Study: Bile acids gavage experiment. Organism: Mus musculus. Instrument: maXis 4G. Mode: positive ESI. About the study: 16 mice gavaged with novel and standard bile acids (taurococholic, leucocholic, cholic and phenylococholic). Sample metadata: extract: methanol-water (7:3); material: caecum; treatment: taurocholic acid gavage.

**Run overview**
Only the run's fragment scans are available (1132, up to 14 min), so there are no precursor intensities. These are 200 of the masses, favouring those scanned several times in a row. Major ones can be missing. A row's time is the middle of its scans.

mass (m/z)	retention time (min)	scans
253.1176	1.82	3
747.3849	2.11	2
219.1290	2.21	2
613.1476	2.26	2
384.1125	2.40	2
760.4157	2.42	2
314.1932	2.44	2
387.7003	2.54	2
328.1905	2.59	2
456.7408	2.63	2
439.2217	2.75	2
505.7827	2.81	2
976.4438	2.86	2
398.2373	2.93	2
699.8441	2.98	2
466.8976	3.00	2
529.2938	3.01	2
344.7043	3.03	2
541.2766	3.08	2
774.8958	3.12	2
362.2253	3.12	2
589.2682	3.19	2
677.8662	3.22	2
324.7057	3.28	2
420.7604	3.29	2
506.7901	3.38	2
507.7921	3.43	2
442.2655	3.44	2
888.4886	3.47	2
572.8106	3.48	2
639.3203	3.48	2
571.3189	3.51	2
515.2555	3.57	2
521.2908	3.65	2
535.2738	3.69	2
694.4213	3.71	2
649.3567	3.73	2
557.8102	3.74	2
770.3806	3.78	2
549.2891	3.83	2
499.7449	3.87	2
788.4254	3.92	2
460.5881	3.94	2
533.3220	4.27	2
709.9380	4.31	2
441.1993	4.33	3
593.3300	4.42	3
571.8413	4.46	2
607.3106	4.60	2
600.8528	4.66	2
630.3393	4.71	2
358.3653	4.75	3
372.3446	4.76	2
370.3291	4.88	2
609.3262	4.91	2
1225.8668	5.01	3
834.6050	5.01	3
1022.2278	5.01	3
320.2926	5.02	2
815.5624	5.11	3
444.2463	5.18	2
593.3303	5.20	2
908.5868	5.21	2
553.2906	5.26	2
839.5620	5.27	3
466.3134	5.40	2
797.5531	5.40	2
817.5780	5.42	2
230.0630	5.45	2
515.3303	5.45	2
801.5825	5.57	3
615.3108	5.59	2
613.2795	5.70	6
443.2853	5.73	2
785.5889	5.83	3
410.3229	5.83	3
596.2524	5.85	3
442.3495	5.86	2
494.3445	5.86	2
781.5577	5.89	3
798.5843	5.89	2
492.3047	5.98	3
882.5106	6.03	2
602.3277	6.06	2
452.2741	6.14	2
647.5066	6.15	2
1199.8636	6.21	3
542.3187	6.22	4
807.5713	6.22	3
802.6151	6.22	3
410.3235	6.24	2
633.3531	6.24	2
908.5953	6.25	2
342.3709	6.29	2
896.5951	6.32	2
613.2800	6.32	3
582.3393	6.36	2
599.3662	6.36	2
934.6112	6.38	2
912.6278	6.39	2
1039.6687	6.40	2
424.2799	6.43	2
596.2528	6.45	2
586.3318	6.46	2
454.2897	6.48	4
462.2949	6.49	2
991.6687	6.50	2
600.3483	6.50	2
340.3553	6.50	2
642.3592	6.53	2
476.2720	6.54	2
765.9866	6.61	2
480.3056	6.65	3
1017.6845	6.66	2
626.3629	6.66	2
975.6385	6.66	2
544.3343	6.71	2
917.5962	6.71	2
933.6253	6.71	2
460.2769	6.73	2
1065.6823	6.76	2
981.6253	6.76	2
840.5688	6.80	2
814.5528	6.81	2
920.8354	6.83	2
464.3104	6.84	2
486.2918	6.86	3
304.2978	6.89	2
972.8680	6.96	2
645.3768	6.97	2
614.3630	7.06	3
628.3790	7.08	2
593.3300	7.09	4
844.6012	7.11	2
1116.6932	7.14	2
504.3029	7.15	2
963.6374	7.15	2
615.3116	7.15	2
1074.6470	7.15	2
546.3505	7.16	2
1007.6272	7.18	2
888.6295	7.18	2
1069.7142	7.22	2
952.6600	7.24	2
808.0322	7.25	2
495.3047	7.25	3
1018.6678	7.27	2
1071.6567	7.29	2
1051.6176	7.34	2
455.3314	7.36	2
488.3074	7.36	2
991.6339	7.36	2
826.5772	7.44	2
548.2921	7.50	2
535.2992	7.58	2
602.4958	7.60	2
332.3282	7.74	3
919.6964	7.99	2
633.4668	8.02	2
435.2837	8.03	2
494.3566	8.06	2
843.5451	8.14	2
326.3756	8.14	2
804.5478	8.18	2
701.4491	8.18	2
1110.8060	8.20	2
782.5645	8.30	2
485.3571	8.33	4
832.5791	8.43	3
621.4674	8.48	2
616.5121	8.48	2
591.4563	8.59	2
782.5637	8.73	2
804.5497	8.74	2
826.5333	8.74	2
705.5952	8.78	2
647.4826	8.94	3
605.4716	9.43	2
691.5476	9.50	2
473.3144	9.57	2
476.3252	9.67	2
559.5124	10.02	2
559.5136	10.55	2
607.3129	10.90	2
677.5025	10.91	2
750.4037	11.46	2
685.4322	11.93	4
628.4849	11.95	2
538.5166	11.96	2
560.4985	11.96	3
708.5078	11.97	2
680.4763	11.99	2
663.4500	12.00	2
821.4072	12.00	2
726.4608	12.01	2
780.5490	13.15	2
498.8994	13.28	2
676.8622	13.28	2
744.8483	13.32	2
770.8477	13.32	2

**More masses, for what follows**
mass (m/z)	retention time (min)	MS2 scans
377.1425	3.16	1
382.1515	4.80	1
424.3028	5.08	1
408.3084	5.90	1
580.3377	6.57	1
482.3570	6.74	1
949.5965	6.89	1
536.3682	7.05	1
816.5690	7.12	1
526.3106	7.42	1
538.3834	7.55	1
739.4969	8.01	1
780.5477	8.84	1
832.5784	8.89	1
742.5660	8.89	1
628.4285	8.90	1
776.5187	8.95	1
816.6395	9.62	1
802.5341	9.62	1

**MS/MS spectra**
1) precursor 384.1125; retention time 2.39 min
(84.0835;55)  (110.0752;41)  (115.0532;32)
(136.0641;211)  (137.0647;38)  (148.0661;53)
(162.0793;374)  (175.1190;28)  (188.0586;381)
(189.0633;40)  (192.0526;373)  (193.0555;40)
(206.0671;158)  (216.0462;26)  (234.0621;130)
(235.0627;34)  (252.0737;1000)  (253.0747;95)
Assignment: Formula C14H17N5O8, ion [M+H]+. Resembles S-N6-succinyladenosine (O=C(O)CC(Nc1ncnc2c1ncn2C1OC(CO)C(O)C1O)C(=O)O) but not peak for peak; possibly an isomer.
Fragment ions:
  136.0641 C7H8N2O+•
  162.0793 C9H10N2O+•
  188.0586 C10H8N2O2+•
  192.0526 C7H6N5O2+
  216.0462 C3H10N3O8+
  252.0737 C9H10N5O4+

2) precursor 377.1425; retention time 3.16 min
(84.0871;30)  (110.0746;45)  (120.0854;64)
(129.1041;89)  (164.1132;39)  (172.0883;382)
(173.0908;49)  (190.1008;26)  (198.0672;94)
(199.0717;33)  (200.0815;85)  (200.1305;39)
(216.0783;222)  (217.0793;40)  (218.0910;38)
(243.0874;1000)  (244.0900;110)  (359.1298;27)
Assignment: C17H20N4O6, [M+H]+: Riboflavin or an isomer (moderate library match). Cc1cc2nc3c(=O)[nH]c(=O)nc-3n(CC(O)C(O)C(O)CO)c2cc1C.
Fragment ions:
  172.0883 C12H12O+•
  198.0672 C11H8N3O+
  200.0815 C11H10N3O+

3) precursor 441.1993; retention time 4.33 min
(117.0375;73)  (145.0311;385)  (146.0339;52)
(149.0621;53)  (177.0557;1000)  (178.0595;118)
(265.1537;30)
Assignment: [M+H]+ of C24H28N2O6, probably Diferuloyl putrescine, COc1cc(C=CC(=O)NCCCCNC(=O)C=Cc2ccc(O)c(OC)c2)ccc1O. Class: Cinnamic acids and derivatives. This scan alone may not settle the call.
Fragment ions:
  177.0557 C10H9O3+ feruloyl acylium
Possible structures for C24H28N2O6 [M+H]+ (probability):
  0.78 Diferuloyl putrescine, COc1cc(C=CC(=O)NCCCCNC(=O)C=Cc2ccc(O)c(OC)c2)ccc1O
  0.22 other

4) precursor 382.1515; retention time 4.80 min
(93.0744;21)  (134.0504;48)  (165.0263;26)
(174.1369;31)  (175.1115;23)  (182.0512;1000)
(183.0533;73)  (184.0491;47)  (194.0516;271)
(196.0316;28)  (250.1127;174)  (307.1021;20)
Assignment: [M+H]+ of C16H23N5O4S, probably CSc1nc(NCC=C(C)C)c2ncn(C3OC(CO)C(O)C3O)c2n1.
Fragment ions:
  182.0512 C8H10N2OS+•
  194.0516 C9H10N2OS+•
  250.1127 C11H16N5S+
Possible structures for C16H23N5O4S [M+H]+ (probability):
  0.75 CSc1nc(NCC=C(C)C)c2ncn(C3OC(CO)C(O)C3O)c2n1
  0.25 other

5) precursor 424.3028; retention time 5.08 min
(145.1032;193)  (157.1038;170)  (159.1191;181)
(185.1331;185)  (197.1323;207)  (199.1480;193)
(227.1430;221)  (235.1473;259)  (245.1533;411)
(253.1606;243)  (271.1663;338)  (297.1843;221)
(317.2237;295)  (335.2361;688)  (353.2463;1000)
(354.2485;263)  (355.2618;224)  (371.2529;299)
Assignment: [M+NH4]+ of C24H38O5; best candidate, uncertain: 7-Ketodeoxycholic acid, CC(CCC(=O)O)C1CCC2C3C(=O)CC4CC(O)CCC4(C)C3CC(O)C12C.

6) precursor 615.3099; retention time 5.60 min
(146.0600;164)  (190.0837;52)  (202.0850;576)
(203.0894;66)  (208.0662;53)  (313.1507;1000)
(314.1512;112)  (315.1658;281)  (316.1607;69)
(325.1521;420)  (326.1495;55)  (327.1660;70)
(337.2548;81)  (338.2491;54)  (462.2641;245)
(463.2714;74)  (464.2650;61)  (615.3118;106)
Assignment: [M+Na]+ of C33H44N4O6; best candidate, uncertain: Urobilinogen, CCC1=C(C)C(Cc2[nH]c(Cc3[nH]c(CC4NC(=O)C(C)=C4CC)c(C)c3CCC(=O)O)c(CCC(=O)O)c2C)NC1=O. Class: Tetrapyrroles and derivatives.
Fragment ions:
  146.0600 C9H8NO+
  190.0837 C9H13NNaO2+
  313.1507 C13H21N4O5+
  337.2548 C24H33O+
  338.2491 C23H32NO+
  615.3118 C33H44N4NaO6+ precursor
Possible structures for C33H44N4O6 [M+Na]+ (probability):
  0.53 Urobilinogen, CCC1=C(C)C(Cc2[nH]c(Cc3[nH]c(CC4NC(=O)C(C)=C4CC)c(C)c3CCC(=O)O)c(CCC(=O)O)c2C)NC1=O
  0.16 CCC1=C(C)C(Cc2[nH]c(Cc3[nH]c(CC4NC(=O)C(CC)=C4C)c(C)c3CCC(=O)O)c(CCC(=O)O)c2C)NC1=O
  0.31 other

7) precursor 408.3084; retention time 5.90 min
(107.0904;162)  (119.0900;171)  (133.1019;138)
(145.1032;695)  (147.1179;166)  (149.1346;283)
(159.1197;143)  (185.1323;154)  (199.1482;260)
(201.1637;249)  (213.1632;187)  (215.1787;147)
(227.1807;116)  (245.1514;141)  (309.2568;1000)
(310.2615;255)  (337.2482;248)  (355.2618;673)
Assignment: [M+NH4]+ of C24H38O4; best candidate, uncertain: 12-Ketolithocholic acid, CC(CCC(=O)O)C1CCC2C3CCC4CC(O)CCC4(C)C3CC(=O)C12C. Class: Steroids and steroid derivatives.
Fragment ions:
  133.1019 C10H13+
  147.1179 C11H15+
  185.1323 C14H17+
  199.1482 C15H19+
  201.1637 C15H21+
  213.1632 C16H21+
  215.1787 C16H23+
  309.2568 C23H33+
  355.2618 C24H35O2+ (loss of 2 H2O + NH3)
Possible structures for C24H38O4 [M+NH4]+ (probability):
  0.56 12-Ketolithocholic acid, CC(CCC(=O)O)C1CCC2C3CCC4CC(O)CCC4(C)C3CC(=O)C12C
  0.07 7beta-Hydroxy-12-oxo-5beta-cholan-24-oic Acid, CC(CCC(=O)O)C1CCC2C3C(O)CC4CCCCC4(C)C3CC(=O)C12C
  0.06 3a,7k-chenodeoxy-cholic-acid, CC(CCC(=O)O)C1CCC2C3C(=O)CC4CC(O)CCC4(C)C3CCC12C
  0.31 other

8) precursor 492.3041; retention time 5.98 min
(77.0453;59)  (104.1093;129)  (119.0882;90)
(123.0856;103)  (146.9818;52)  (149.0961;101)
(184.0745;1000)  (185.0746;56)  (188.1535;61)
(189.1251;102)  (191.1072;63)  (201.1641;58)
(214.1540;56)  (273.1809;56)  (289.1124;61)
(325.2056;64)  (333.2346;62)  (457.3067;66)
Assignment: Likely the lipid LPC 16:2 (C24H46NO7P, [M+H]+).
Fragment ions:
  149.0961 C10H13O+
  184.0745 C5H15NO4P+
  191.1072 C12H15O2+
  201.1641 C15H21+

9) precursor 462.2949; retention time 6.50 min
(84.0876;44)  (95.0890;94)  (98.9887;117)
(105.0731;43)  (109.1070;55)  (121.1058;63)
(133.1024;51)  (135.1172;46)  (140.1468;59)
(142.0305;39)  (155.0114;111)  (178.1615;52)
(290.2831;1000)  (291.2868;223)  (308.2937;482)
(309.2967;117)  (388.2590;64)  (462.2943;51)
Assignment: Likely the lipid LPE O-18:3 (C23H44NO6P, [M+H]+). This scan alone may not settle the call.
Fragment ions:
  133.1024 C10H13+
  135.1172 C10H15+
  155.0114 C3H8O5P+
  290.2831 C20H36N+
  308.2937 C20H38NO+
  462.2943 C23H45NO6P+ precursor

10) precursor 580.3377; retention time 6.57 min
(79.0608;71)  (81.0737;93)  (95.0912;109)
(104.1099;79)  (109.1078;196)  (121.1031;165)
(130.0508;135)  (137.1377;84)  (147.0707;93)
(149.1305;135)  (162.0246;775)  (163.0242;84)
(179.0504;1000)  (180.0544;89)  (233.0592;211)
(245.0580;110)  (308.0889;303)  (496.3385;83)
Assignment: Tentatively CC(C)=CCCC(C)=CCCC(C)=CCCC(C)=CCNC(CCC(=O)NC(CS)C(=O)NCC(=O)O)C(=O)O or a related isomer (C30H49N3O6S, [M+H]+). Class: Carboxylic acids and derivatives.
Fragment ions:
  130.0508 C5H8NO3+
  162.0246 C8H6N2S+•
  163.0242 C5H7O6+
  179.0504 C13H7O+
  308.0889 C13H14N3O6+
Possible structures for C30H49N3O6S [M+H]+ (probability):
  0.40 CC(C)=CCCC(C)=CCCC(C)=CCCC(C)=CCNC(CCC(=O)NC(CS)C(=O)NCC(=O)O)C(=O)O
  0.23 CC(C)=CCCC(C)=CCCC(C)=CCCC(C)=CCSCC(NC(=O)CCC(N)C(=O)O)C(=O)NCC(=O)O
  0.37 other

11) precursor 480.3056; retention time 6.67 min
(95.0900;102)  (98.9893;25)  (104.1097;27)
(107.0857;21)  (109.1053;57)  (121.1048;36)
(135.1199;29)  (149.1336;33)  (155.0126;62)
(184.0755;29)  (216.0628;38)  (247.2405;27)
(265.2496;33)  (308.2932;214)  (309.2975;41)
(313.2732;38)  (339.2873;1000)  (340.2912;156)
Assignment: LPE 18:1, C23H46NO7P, [M+H]+; lysophosphatidylethanolamine by its class-specific fragments.

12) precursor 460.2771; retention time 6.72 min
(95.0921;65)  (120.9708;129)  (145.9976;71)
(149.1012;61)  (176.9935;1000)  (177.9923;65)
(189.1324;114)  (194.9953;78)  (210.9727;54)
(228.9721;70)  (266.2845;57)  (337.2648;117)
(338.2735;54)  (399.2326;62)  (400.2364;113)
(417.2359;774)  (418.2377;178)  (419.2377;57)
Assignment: Likely the lipid LPE O-16:1 (C21H44NO6P, [M+Na]+). This scan alone may not settle the call.
Fragment ions:
  145.9976 C2H6NNaO3P+
  176.9935 C3H7NaO5P+
  266.2845 C18H36N+

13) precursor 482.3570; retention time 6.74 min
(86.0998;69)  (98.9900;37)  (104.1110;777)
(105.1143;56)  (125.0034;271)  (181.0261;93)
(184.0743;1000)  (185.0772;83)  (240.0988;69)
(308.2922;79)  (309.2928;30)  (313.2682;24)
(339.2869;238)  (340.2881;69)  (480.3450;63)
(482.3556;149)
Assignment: Tentatively the lipid LPC O-16:0 (C24H52NO6P, [M+H]+). Another ion of the same compound would help confirm this.
Fragment ions:
  181.0261 C5H10O5P+
  184.0743 C5H15NO4P+
  240.0988 C8H19NO5P+
  482.3556 C24H53NO6P+ precursor

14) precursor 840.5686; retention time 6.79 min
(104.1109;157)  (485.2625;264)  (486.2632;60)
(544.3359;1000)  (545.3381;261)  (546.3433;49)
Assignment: Tentatively the lipid PC 36:2;O2 (C44H84NO10P, [M+Na]+). Another ion of the same compound would help confirm this.
Fragment ions:
  544.3359 C26H52NNaO7P+

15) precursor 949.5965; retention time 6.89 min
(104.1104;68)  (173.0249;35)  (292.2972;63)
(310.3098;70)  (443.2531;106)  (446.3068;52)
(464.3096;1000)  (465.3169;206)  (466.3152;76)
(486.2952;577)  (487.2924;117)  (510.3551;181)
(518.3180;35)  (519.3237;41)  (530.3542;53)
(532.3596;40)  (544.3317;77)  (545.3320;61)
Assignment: Tentatively the lipid LPE O-18:2 (C23H46NO6P, [2M+Na]+). Another ion of the same compound would help confirm this.
Fragment ions:
  292.2972 C18H39NNa+
  310.3098 C20H40NO+

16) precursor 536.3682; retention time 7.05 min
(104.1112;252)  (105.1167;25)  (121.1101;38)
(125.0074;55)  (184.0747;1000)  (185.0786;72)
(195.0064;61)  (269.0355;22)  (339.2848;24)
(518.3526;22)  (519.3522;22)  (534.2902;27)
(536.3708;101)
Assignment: Tentatively the lipid LPC 19:1 (C27H54NO7P, [M+H]+). This scan alone may not settle the call.
Fragment ions:
  184.0747 C5H15NO4P+
  195.0064 C5H8O6P+
  536.3708 C27H55NO7P+ precursor

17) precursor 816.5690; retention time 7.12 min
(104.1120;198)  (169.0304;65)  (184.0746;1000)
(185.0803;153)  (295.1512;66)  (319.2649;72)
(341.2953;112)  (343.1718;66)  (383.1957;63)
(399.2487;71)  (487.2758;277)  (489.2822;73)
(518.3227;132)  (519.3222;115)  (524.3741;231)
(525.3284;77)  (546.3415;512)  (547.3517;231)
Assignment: Likely the lipid PC 36:3;O2 (C44H82NO10P, [M+H]+).
Fragment ions:
  184.0746 C5H15NO4P+
  319.2649 C21H35O2+
  343.1718 C24H23O2+
  524.3741 C26H55NO7P+
  546.3415 C24H53NO10P+

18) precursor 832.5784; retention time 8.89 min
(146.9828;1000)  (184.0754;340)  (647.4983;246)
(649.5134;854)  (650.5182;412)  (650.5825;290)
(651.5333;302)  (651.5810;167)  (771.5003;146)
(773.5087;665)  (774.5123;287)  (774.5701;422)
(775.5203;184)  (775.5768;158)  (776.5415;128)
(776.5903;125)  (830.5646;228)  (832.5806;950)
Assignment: Likely the lipid PC O-38:5;O (C46H84NO8P, [M+Na]+).
Fragment ions:
  146.9828 C2H5NaO4P+
  184.0754 C12H10NO+
  773.5087 C43H75NaO8P+ (loss of C3H9N)
  776.5903 C44H84NNaO6P+ (loss of C2O2)
  832.5806 C46H84NNaO8P+ precursor

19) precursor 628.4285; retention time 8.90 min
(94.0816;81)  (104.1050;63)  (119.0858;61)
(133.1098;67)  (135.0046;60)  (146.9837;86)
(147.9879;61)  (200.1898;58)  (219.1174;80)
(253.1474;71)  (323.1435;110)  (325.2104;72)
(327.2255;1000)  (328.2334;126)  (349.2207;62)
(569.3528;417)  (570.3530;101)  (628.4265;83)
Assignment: Likely the lipid LPC 24:1 (C32H64NO7P, [M+Na]+). This scan alone may not settle the call.
Fragment ions:
  119.0858 C9H11+
  146.9837 C4H4O4P+
  219.1174 C17H15+
  570.3530 C28H54NNaO7P+ (loss of C4H10)
  628.4265 C32H64NNaO7P+ precursor

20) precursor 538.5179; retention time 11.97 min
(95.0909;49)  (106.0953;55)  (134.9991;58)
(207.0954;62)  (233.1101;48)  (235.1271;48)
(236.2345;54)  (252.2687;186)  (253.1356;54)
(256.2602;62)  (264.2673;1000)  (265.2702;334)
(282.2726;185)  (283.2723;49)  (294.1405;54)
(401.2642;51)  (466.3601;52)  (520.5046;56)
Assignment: Tentatively the lipid Cer 34:1;O2 (C34H67NO3, [M+H]+).

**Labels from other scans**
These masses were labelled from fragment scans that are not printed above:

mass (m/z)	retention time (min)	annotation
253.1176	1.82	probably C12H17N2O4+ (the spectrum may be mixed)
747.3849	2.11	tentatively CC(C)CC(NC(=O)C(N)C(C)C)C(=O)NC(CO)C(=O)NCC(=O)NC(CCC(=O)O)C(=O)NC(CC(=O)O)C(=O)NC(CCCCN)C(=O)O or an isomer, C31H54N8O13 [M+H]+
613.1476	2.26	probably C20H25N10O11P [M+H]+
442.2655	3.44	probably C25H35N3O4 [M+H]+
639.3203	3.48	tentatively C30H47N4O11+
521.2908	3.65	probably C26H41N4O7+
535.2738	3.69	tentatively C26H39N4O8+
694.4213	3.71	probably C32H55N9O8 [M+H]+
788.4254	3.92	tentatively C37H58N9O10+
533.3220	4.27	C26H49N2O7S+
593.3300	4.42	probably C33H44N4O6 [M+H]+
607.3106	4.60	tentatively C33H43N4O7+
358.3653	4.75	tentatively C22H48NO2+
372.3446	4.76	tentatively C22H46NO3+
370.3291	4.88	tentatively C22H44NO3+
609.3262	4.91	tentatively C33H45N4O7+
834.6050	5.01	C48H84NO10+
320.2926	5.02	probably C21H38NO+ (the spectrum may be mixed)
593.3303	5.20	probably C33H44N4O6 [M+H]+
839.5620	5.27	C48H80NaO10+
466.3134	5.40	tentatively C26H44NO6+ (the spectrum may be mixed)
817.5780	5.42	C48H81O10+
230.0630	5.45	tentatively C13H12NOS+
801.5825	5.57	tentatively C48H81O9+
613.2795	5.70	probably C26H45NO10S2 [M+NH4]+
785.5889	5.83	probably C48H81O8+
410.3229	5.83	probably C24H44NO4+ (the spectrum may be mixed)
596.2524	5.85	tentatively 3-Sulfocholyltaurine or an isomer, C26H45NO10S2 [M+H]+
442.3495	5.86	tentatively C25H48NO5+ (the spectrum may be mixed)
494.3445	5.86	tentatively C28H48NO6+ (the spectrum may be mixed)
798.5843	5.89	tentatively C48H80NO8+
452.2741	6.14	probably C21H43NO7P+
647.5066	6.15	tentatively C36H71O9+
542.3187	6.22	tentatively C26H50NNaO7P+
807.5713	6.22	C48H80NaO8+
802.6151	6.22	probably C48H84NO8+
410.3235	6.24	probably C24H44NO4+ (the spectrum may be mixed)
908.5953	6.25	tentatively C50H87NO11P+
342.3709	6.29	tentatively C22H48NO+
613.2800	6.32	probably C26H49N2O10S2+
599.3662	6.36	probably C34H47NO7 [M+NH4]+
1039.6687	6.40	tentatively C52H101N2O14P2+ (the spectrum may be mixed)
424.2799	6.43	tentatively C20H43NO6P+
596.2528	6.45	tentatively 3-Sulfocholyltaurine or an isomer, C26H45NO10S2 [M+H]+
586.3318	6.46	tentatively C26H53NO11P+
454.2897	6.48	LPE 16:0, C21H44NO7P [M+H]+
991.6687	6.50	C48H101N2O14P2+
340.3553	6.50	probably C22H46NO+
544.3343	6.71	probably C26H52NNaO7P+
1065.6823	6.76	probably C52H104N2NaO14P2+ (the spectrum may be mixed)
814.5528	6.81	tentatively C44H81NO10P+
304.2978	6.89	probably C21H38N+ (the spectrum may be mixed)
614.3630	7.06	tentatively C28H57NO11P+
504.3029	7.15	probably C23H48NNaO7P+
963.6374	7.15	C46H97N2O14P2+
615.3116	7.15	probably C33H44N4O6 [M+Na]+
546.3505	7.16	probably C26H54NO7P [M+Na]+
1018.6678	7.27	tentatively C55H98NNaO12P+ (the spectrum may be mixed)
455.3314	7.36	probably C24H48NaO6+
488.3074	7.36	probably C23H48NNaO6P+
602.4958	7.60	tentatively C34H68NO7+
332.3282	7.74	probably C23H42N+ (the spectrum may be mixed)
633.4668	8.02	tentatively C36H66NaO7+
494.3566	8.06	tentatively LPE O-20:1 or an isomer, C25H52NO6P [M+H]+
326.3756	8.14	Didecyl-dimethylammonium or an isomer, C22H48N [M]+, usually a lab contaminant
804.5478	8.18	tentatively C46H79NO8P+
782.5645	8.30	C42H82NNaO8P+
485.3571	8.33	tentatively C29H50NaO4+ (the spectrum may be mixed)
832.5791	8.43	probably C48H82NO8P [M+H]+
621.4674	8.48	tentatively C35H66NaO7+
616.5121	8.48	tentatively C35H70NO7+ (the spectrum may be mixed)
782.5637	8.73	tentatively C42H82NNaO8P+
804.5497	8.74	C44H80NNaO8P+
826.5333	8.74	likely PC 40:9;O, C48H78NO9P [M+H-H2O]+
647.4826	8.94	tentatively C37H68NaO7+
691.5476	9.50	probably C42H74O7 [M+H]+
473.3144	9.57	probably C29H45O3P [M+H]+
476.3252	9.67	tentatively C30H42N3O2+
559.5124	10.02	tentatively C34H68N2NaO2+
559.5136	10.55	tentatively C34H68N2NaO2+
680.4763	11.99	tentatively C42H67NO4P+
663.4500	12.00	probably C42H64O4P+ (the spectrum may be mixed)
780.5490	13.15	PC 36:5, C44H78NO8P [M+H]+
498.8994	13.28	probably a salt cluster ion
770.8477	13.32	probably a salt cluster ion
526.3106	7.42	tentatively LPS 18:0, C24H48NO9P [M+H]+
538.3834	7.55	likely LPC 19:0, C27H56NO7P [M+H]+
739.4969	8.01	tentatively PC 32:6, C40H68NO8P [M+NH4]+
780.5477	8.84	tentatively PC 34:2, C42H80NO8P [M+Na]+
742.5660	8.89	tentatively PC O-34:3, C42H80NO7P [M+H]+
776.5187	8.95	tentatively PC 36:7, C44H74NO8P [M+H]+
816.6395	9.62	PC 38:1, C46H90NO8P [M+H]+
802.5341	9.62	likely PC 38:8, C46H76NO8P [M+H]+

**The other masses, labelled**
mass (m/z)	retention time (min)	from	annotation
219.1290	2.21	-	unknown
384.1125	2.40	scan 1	tentatively S-N6-succinyladenosine or an isomer, C14H17N5O8 [M+H]+
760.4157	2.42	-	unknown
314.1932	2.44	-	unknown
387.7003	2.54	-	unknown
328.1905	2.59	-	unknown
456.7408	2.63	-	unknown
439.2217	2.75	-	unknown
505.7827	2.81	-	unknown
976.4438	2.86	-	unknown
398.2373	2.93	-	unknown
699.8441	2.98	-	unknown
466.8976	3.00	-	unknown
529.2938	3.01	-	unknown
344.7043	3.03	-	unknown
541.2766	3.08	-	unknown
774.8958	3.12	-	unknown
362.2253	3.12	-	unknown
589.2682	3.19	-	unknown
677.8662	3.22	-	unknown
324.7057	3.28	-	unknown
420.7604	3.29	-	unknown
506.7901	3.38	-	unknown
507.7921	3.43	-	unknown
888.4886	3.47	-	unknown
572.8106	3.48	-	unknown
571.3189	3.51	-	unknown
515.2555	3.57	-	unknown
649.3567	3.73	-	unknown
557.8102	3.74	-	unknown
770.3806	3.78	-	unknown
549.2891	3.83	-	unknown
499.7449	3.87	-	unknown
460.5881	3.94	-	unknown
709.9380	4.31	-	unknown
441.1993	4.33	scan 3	likely Diferuloyl putrescine, C24H28N2O6 [M+H]+
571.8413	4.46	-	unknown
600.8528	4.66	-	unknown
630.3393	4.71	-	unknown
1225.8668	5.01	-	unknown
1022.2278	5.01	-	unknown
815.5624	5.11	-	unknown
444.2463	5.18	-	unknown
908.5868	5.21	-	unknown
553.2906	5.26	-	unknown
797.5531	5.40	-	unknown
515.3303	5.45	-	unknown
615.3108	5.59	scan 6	tentatively Urobilinogen, C33H44N4O6 [M+Na]+
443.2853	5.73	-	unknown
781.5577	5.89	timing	probably [2M+H]+ of the molecule that gives 408.3084 (tentatively 12-Ketolithocholic acid)
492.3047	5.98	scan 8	likely LPC 16:2, C24H46NO7P [M+H]+
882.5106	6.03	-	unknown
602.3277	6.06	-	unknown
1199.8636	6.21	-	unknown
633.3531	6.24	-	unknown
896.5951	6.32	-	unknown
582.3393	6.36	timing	probably [M+H]+ of the molecule that gives 599.3662 (C34H47NO7)
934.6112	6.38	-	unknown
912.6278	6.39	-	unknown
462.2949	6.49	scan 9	likely LPE O-18:3, C23H44NO6P [M+H]+
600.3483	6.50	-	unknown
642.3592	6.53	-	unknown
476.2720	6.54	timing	probably [M+Na]+ of the molecule that gives 454.2897 (LPE 16:0)
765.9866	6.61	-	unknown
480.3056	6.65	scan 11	LPE 18:1, C23H46NO7P [M+H]+
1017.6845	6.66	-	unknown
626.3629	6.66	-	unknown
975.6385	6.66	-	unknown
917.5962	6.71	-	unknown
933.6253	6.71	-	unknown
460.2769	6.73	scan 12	likely LPE O-16:1, C21H44NO6P [M+Na]+
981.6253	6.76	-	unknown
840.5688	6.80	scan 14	tentatively PC 36:2;O2, C44H84NO10P [M+Na]+
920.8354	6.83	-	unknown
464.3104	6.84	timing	probably [M+H]+ of the molecule that gives 949.5965 (tentatively LPE O-18:2)
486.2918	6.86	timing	probably [M+Na]+ of the molecule that gives 949.5965 (tentatively LPE O-18:2)
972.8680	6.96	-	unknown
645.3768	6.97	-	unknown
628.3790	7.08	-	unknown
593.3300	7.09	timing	probably [M+H]+ of the molecule that gives 615.3116 (C33H44N4O6)
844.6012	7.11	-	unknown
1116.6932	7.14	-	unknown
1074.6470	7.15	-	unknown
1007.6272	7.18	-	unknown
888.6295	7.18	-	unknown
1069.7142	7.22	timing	probably [2M+Na]+ of the molecule that gives 546.3505 (C26H54NO7P)
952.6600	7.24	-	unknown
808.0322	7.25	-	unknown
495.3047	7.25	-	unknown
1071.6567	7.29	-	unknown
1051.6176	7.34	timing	probably [2M+H]+ of the molecule that gives 526.3106 (tentatively LPS 18:0)
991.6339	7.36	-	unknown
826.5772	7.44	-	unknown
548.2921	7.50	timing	probably [M+Na]+ of the molecule that gives 526.3106 (tentatively LPS 18:0)
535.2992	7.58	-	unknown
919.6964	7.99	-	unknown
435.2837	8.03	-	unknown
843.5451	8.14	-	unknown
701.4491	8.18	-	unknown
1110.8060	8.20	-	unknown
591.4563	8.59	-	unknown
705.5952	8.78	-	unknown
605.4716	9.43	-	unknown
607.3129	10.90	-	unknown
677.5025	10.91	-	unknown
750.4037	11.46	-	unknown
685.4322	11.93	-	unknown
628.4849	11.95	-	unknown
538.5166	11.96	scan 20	tentatively Cer 34:1;O2, C34H67NO3 [M+H]+
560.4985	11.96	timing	probably [M+Na]+ of the molecule that gives 538.5166 (tentatively Cer 34:1;O2)
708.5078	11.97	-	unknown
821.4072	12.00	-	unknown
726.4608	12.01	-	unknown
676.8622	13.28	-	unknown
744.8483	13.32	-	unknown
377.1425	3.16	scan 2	tentatively Riboflavin or an isomer, C17H20N4O6 [M+H]+
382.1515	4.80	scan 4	likely CSc1nc(NCC=C(C)C)c2ncn(C3OC(CO)C(O)C3O)c2n1, C16H23N5O4S [M+H]+
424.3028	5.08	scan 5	tentatively 7-Ketodeoxycholic acid, C24H38O5 [M+NH4]+
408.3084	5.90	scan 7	tentatively 12-Ketolithocholic acid, C24H38O4 [M+NH4]+
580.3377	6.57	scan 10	tentatively CC(C)=CCCC(C)=CCCC(C)=CCCC(C)=CCNC(CCC(=O)NC(CS)C(=O)NCC(=O)O)C(=O)O or an isomer, C30H49N3O6S [M+H]+
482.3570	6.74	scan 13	tentatively LPC O-16:0, C24H52NO6P [M+H]+
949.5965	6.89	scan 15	tentatively LPE O-18:2, C23H46NO6P [2M+Na]+
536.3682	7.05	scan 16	tentatively LPC 19:1, C27H54NO7P [M+H]+
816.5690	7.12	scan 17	likely PC 36:3;O2, C44H82NO10P [M+H]+
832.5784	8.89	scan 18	likely PC O-38:5;O, C46H84NO8P [M+Na]+
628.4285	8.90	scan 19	likely LPC 24:1, C32H64NO7P [M+Na]+

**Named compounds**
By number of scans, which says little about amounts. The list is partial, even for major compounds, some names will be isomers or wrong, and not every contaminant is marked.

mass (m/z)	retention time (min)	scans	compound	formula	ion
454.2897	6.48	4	LPE 16:0	C21H44NO7P	[M+H]+
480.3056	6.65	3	LPE 18:1	C23H46NO7P	[M+H]+
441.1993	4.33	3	likely Diferuloyl putrescine	C24H28N2O6	[M+H]+
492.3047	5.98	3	likely LPC 16:2	C24H46NO7P	[M+H]+
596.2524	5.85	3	tentatively 3-Sulfocholyltaurine or an isomer	C26H45NO10S2	[M+H]+
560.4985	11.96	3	tentatively Cer 34:1;O2	C34H67NO3	probably [M+Na]+
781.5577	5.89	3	tentatively 12-Ketolithocholic acid	C24H38O4	probably [2M+H]+
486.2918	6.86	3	tentatively LPE O-18:2	C23H46NO6P	probably [M+Na]+
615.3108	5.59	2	tentatively Urobilinogen	C33H44N4O6	[M+Na]+
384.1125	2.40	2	tentatively S-N6-succinyladenosine or an isomer	C14H17N5O8	[M+H]+
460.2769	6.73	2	likely LPE O-16:1	C21H44NO6P	[M+Na]+
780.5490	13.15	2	PC 36:5	C44H78NO8P	[M+H]+
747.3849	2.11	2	tentatively CC(C)CC(NC(=O)C(N)C(C)C)C(=O)NC(CO)C(=O)NCC(=O)NC(CCC(=O)O)C(=O)NC(CC(=O)O)C(=O)NC(CCCCN)C(=O)O or an isomer	C31H54N8O13	[M+H]+
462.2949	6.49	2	likely LPE O-18:3	C23H44NO6P	[M+H]+
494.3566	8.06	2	tentatively LPE O-20:1 or an isomer	C25H52NO6P	[M+H]+
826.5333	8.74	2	likely PC 40:9;O	C48H78NO9P	[M+H-H2O]+
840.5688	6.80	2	tentatively PC 36:2;O2	C44H84NO10P	[M+Na]+
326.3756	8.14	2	Didecyl-dimethylammonium or an isomer, usually a lab contaminant	C22H48N	[M]+
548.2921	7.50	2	tentatively LPS 18:0	C24H48NO9P	probably [M+Na]+
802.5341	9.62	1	likely PC 38:8	C46H76NO8P	[M+H]+
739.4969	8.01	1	tentatively PC 32:6	C40H68NO8P	[M+NH4]+
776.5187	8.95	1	tentatively PC 36:7	C44H74NO8P	[M+H]+
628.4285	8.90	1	likely LPC 24:1	C32H64NO7P	[M+Na]+
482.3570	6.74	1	tentatively LPC O-16:0	C24H52NO6P	[M+H]+
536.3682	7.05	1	tentatively LPC 19:1	C27H54NO7P	[M+H]+
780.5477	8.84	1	tentatively PC 34:2	C42H80NO8P	[M+Na]+
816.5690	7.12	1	likely PC 36:3;O2	C44H82NO10P	[M+H]+
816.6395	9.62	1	PC 38:1	C46H90NO8P	[M+H]+
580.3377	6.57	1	tentatively CC(C)=CCCC(C)=CCCC(C)=CCCC(C)=CCNC(CCC(=O)NC(CS)C(=O)NCC(=O)O)C(=O)O or an isomer	C30H49N3O6S	[M+H]+
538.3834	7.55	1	likely LPC 19:0	C27H56NO7P	[M+H]+
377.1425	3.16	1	tentatively Riboflavin or an isomer	C17H20N4O6	[M+H]+
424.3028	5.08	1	tentatively 7-Ketodeoxycholic acid	C24H38O5	[M+NH4]+
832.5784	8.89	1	likely PC O-38:5;O	C46H84NO8P	[M+Na]+
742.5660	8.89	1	tentatively PC O-34:3	C42H80NO7P	[M+H]+
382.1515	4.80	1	likely CSc1nc(NCC=C(C)C)c2ncn(C3OC(CO)C(O)C3O)c2n1	C16H23N5O4S	[M+H]+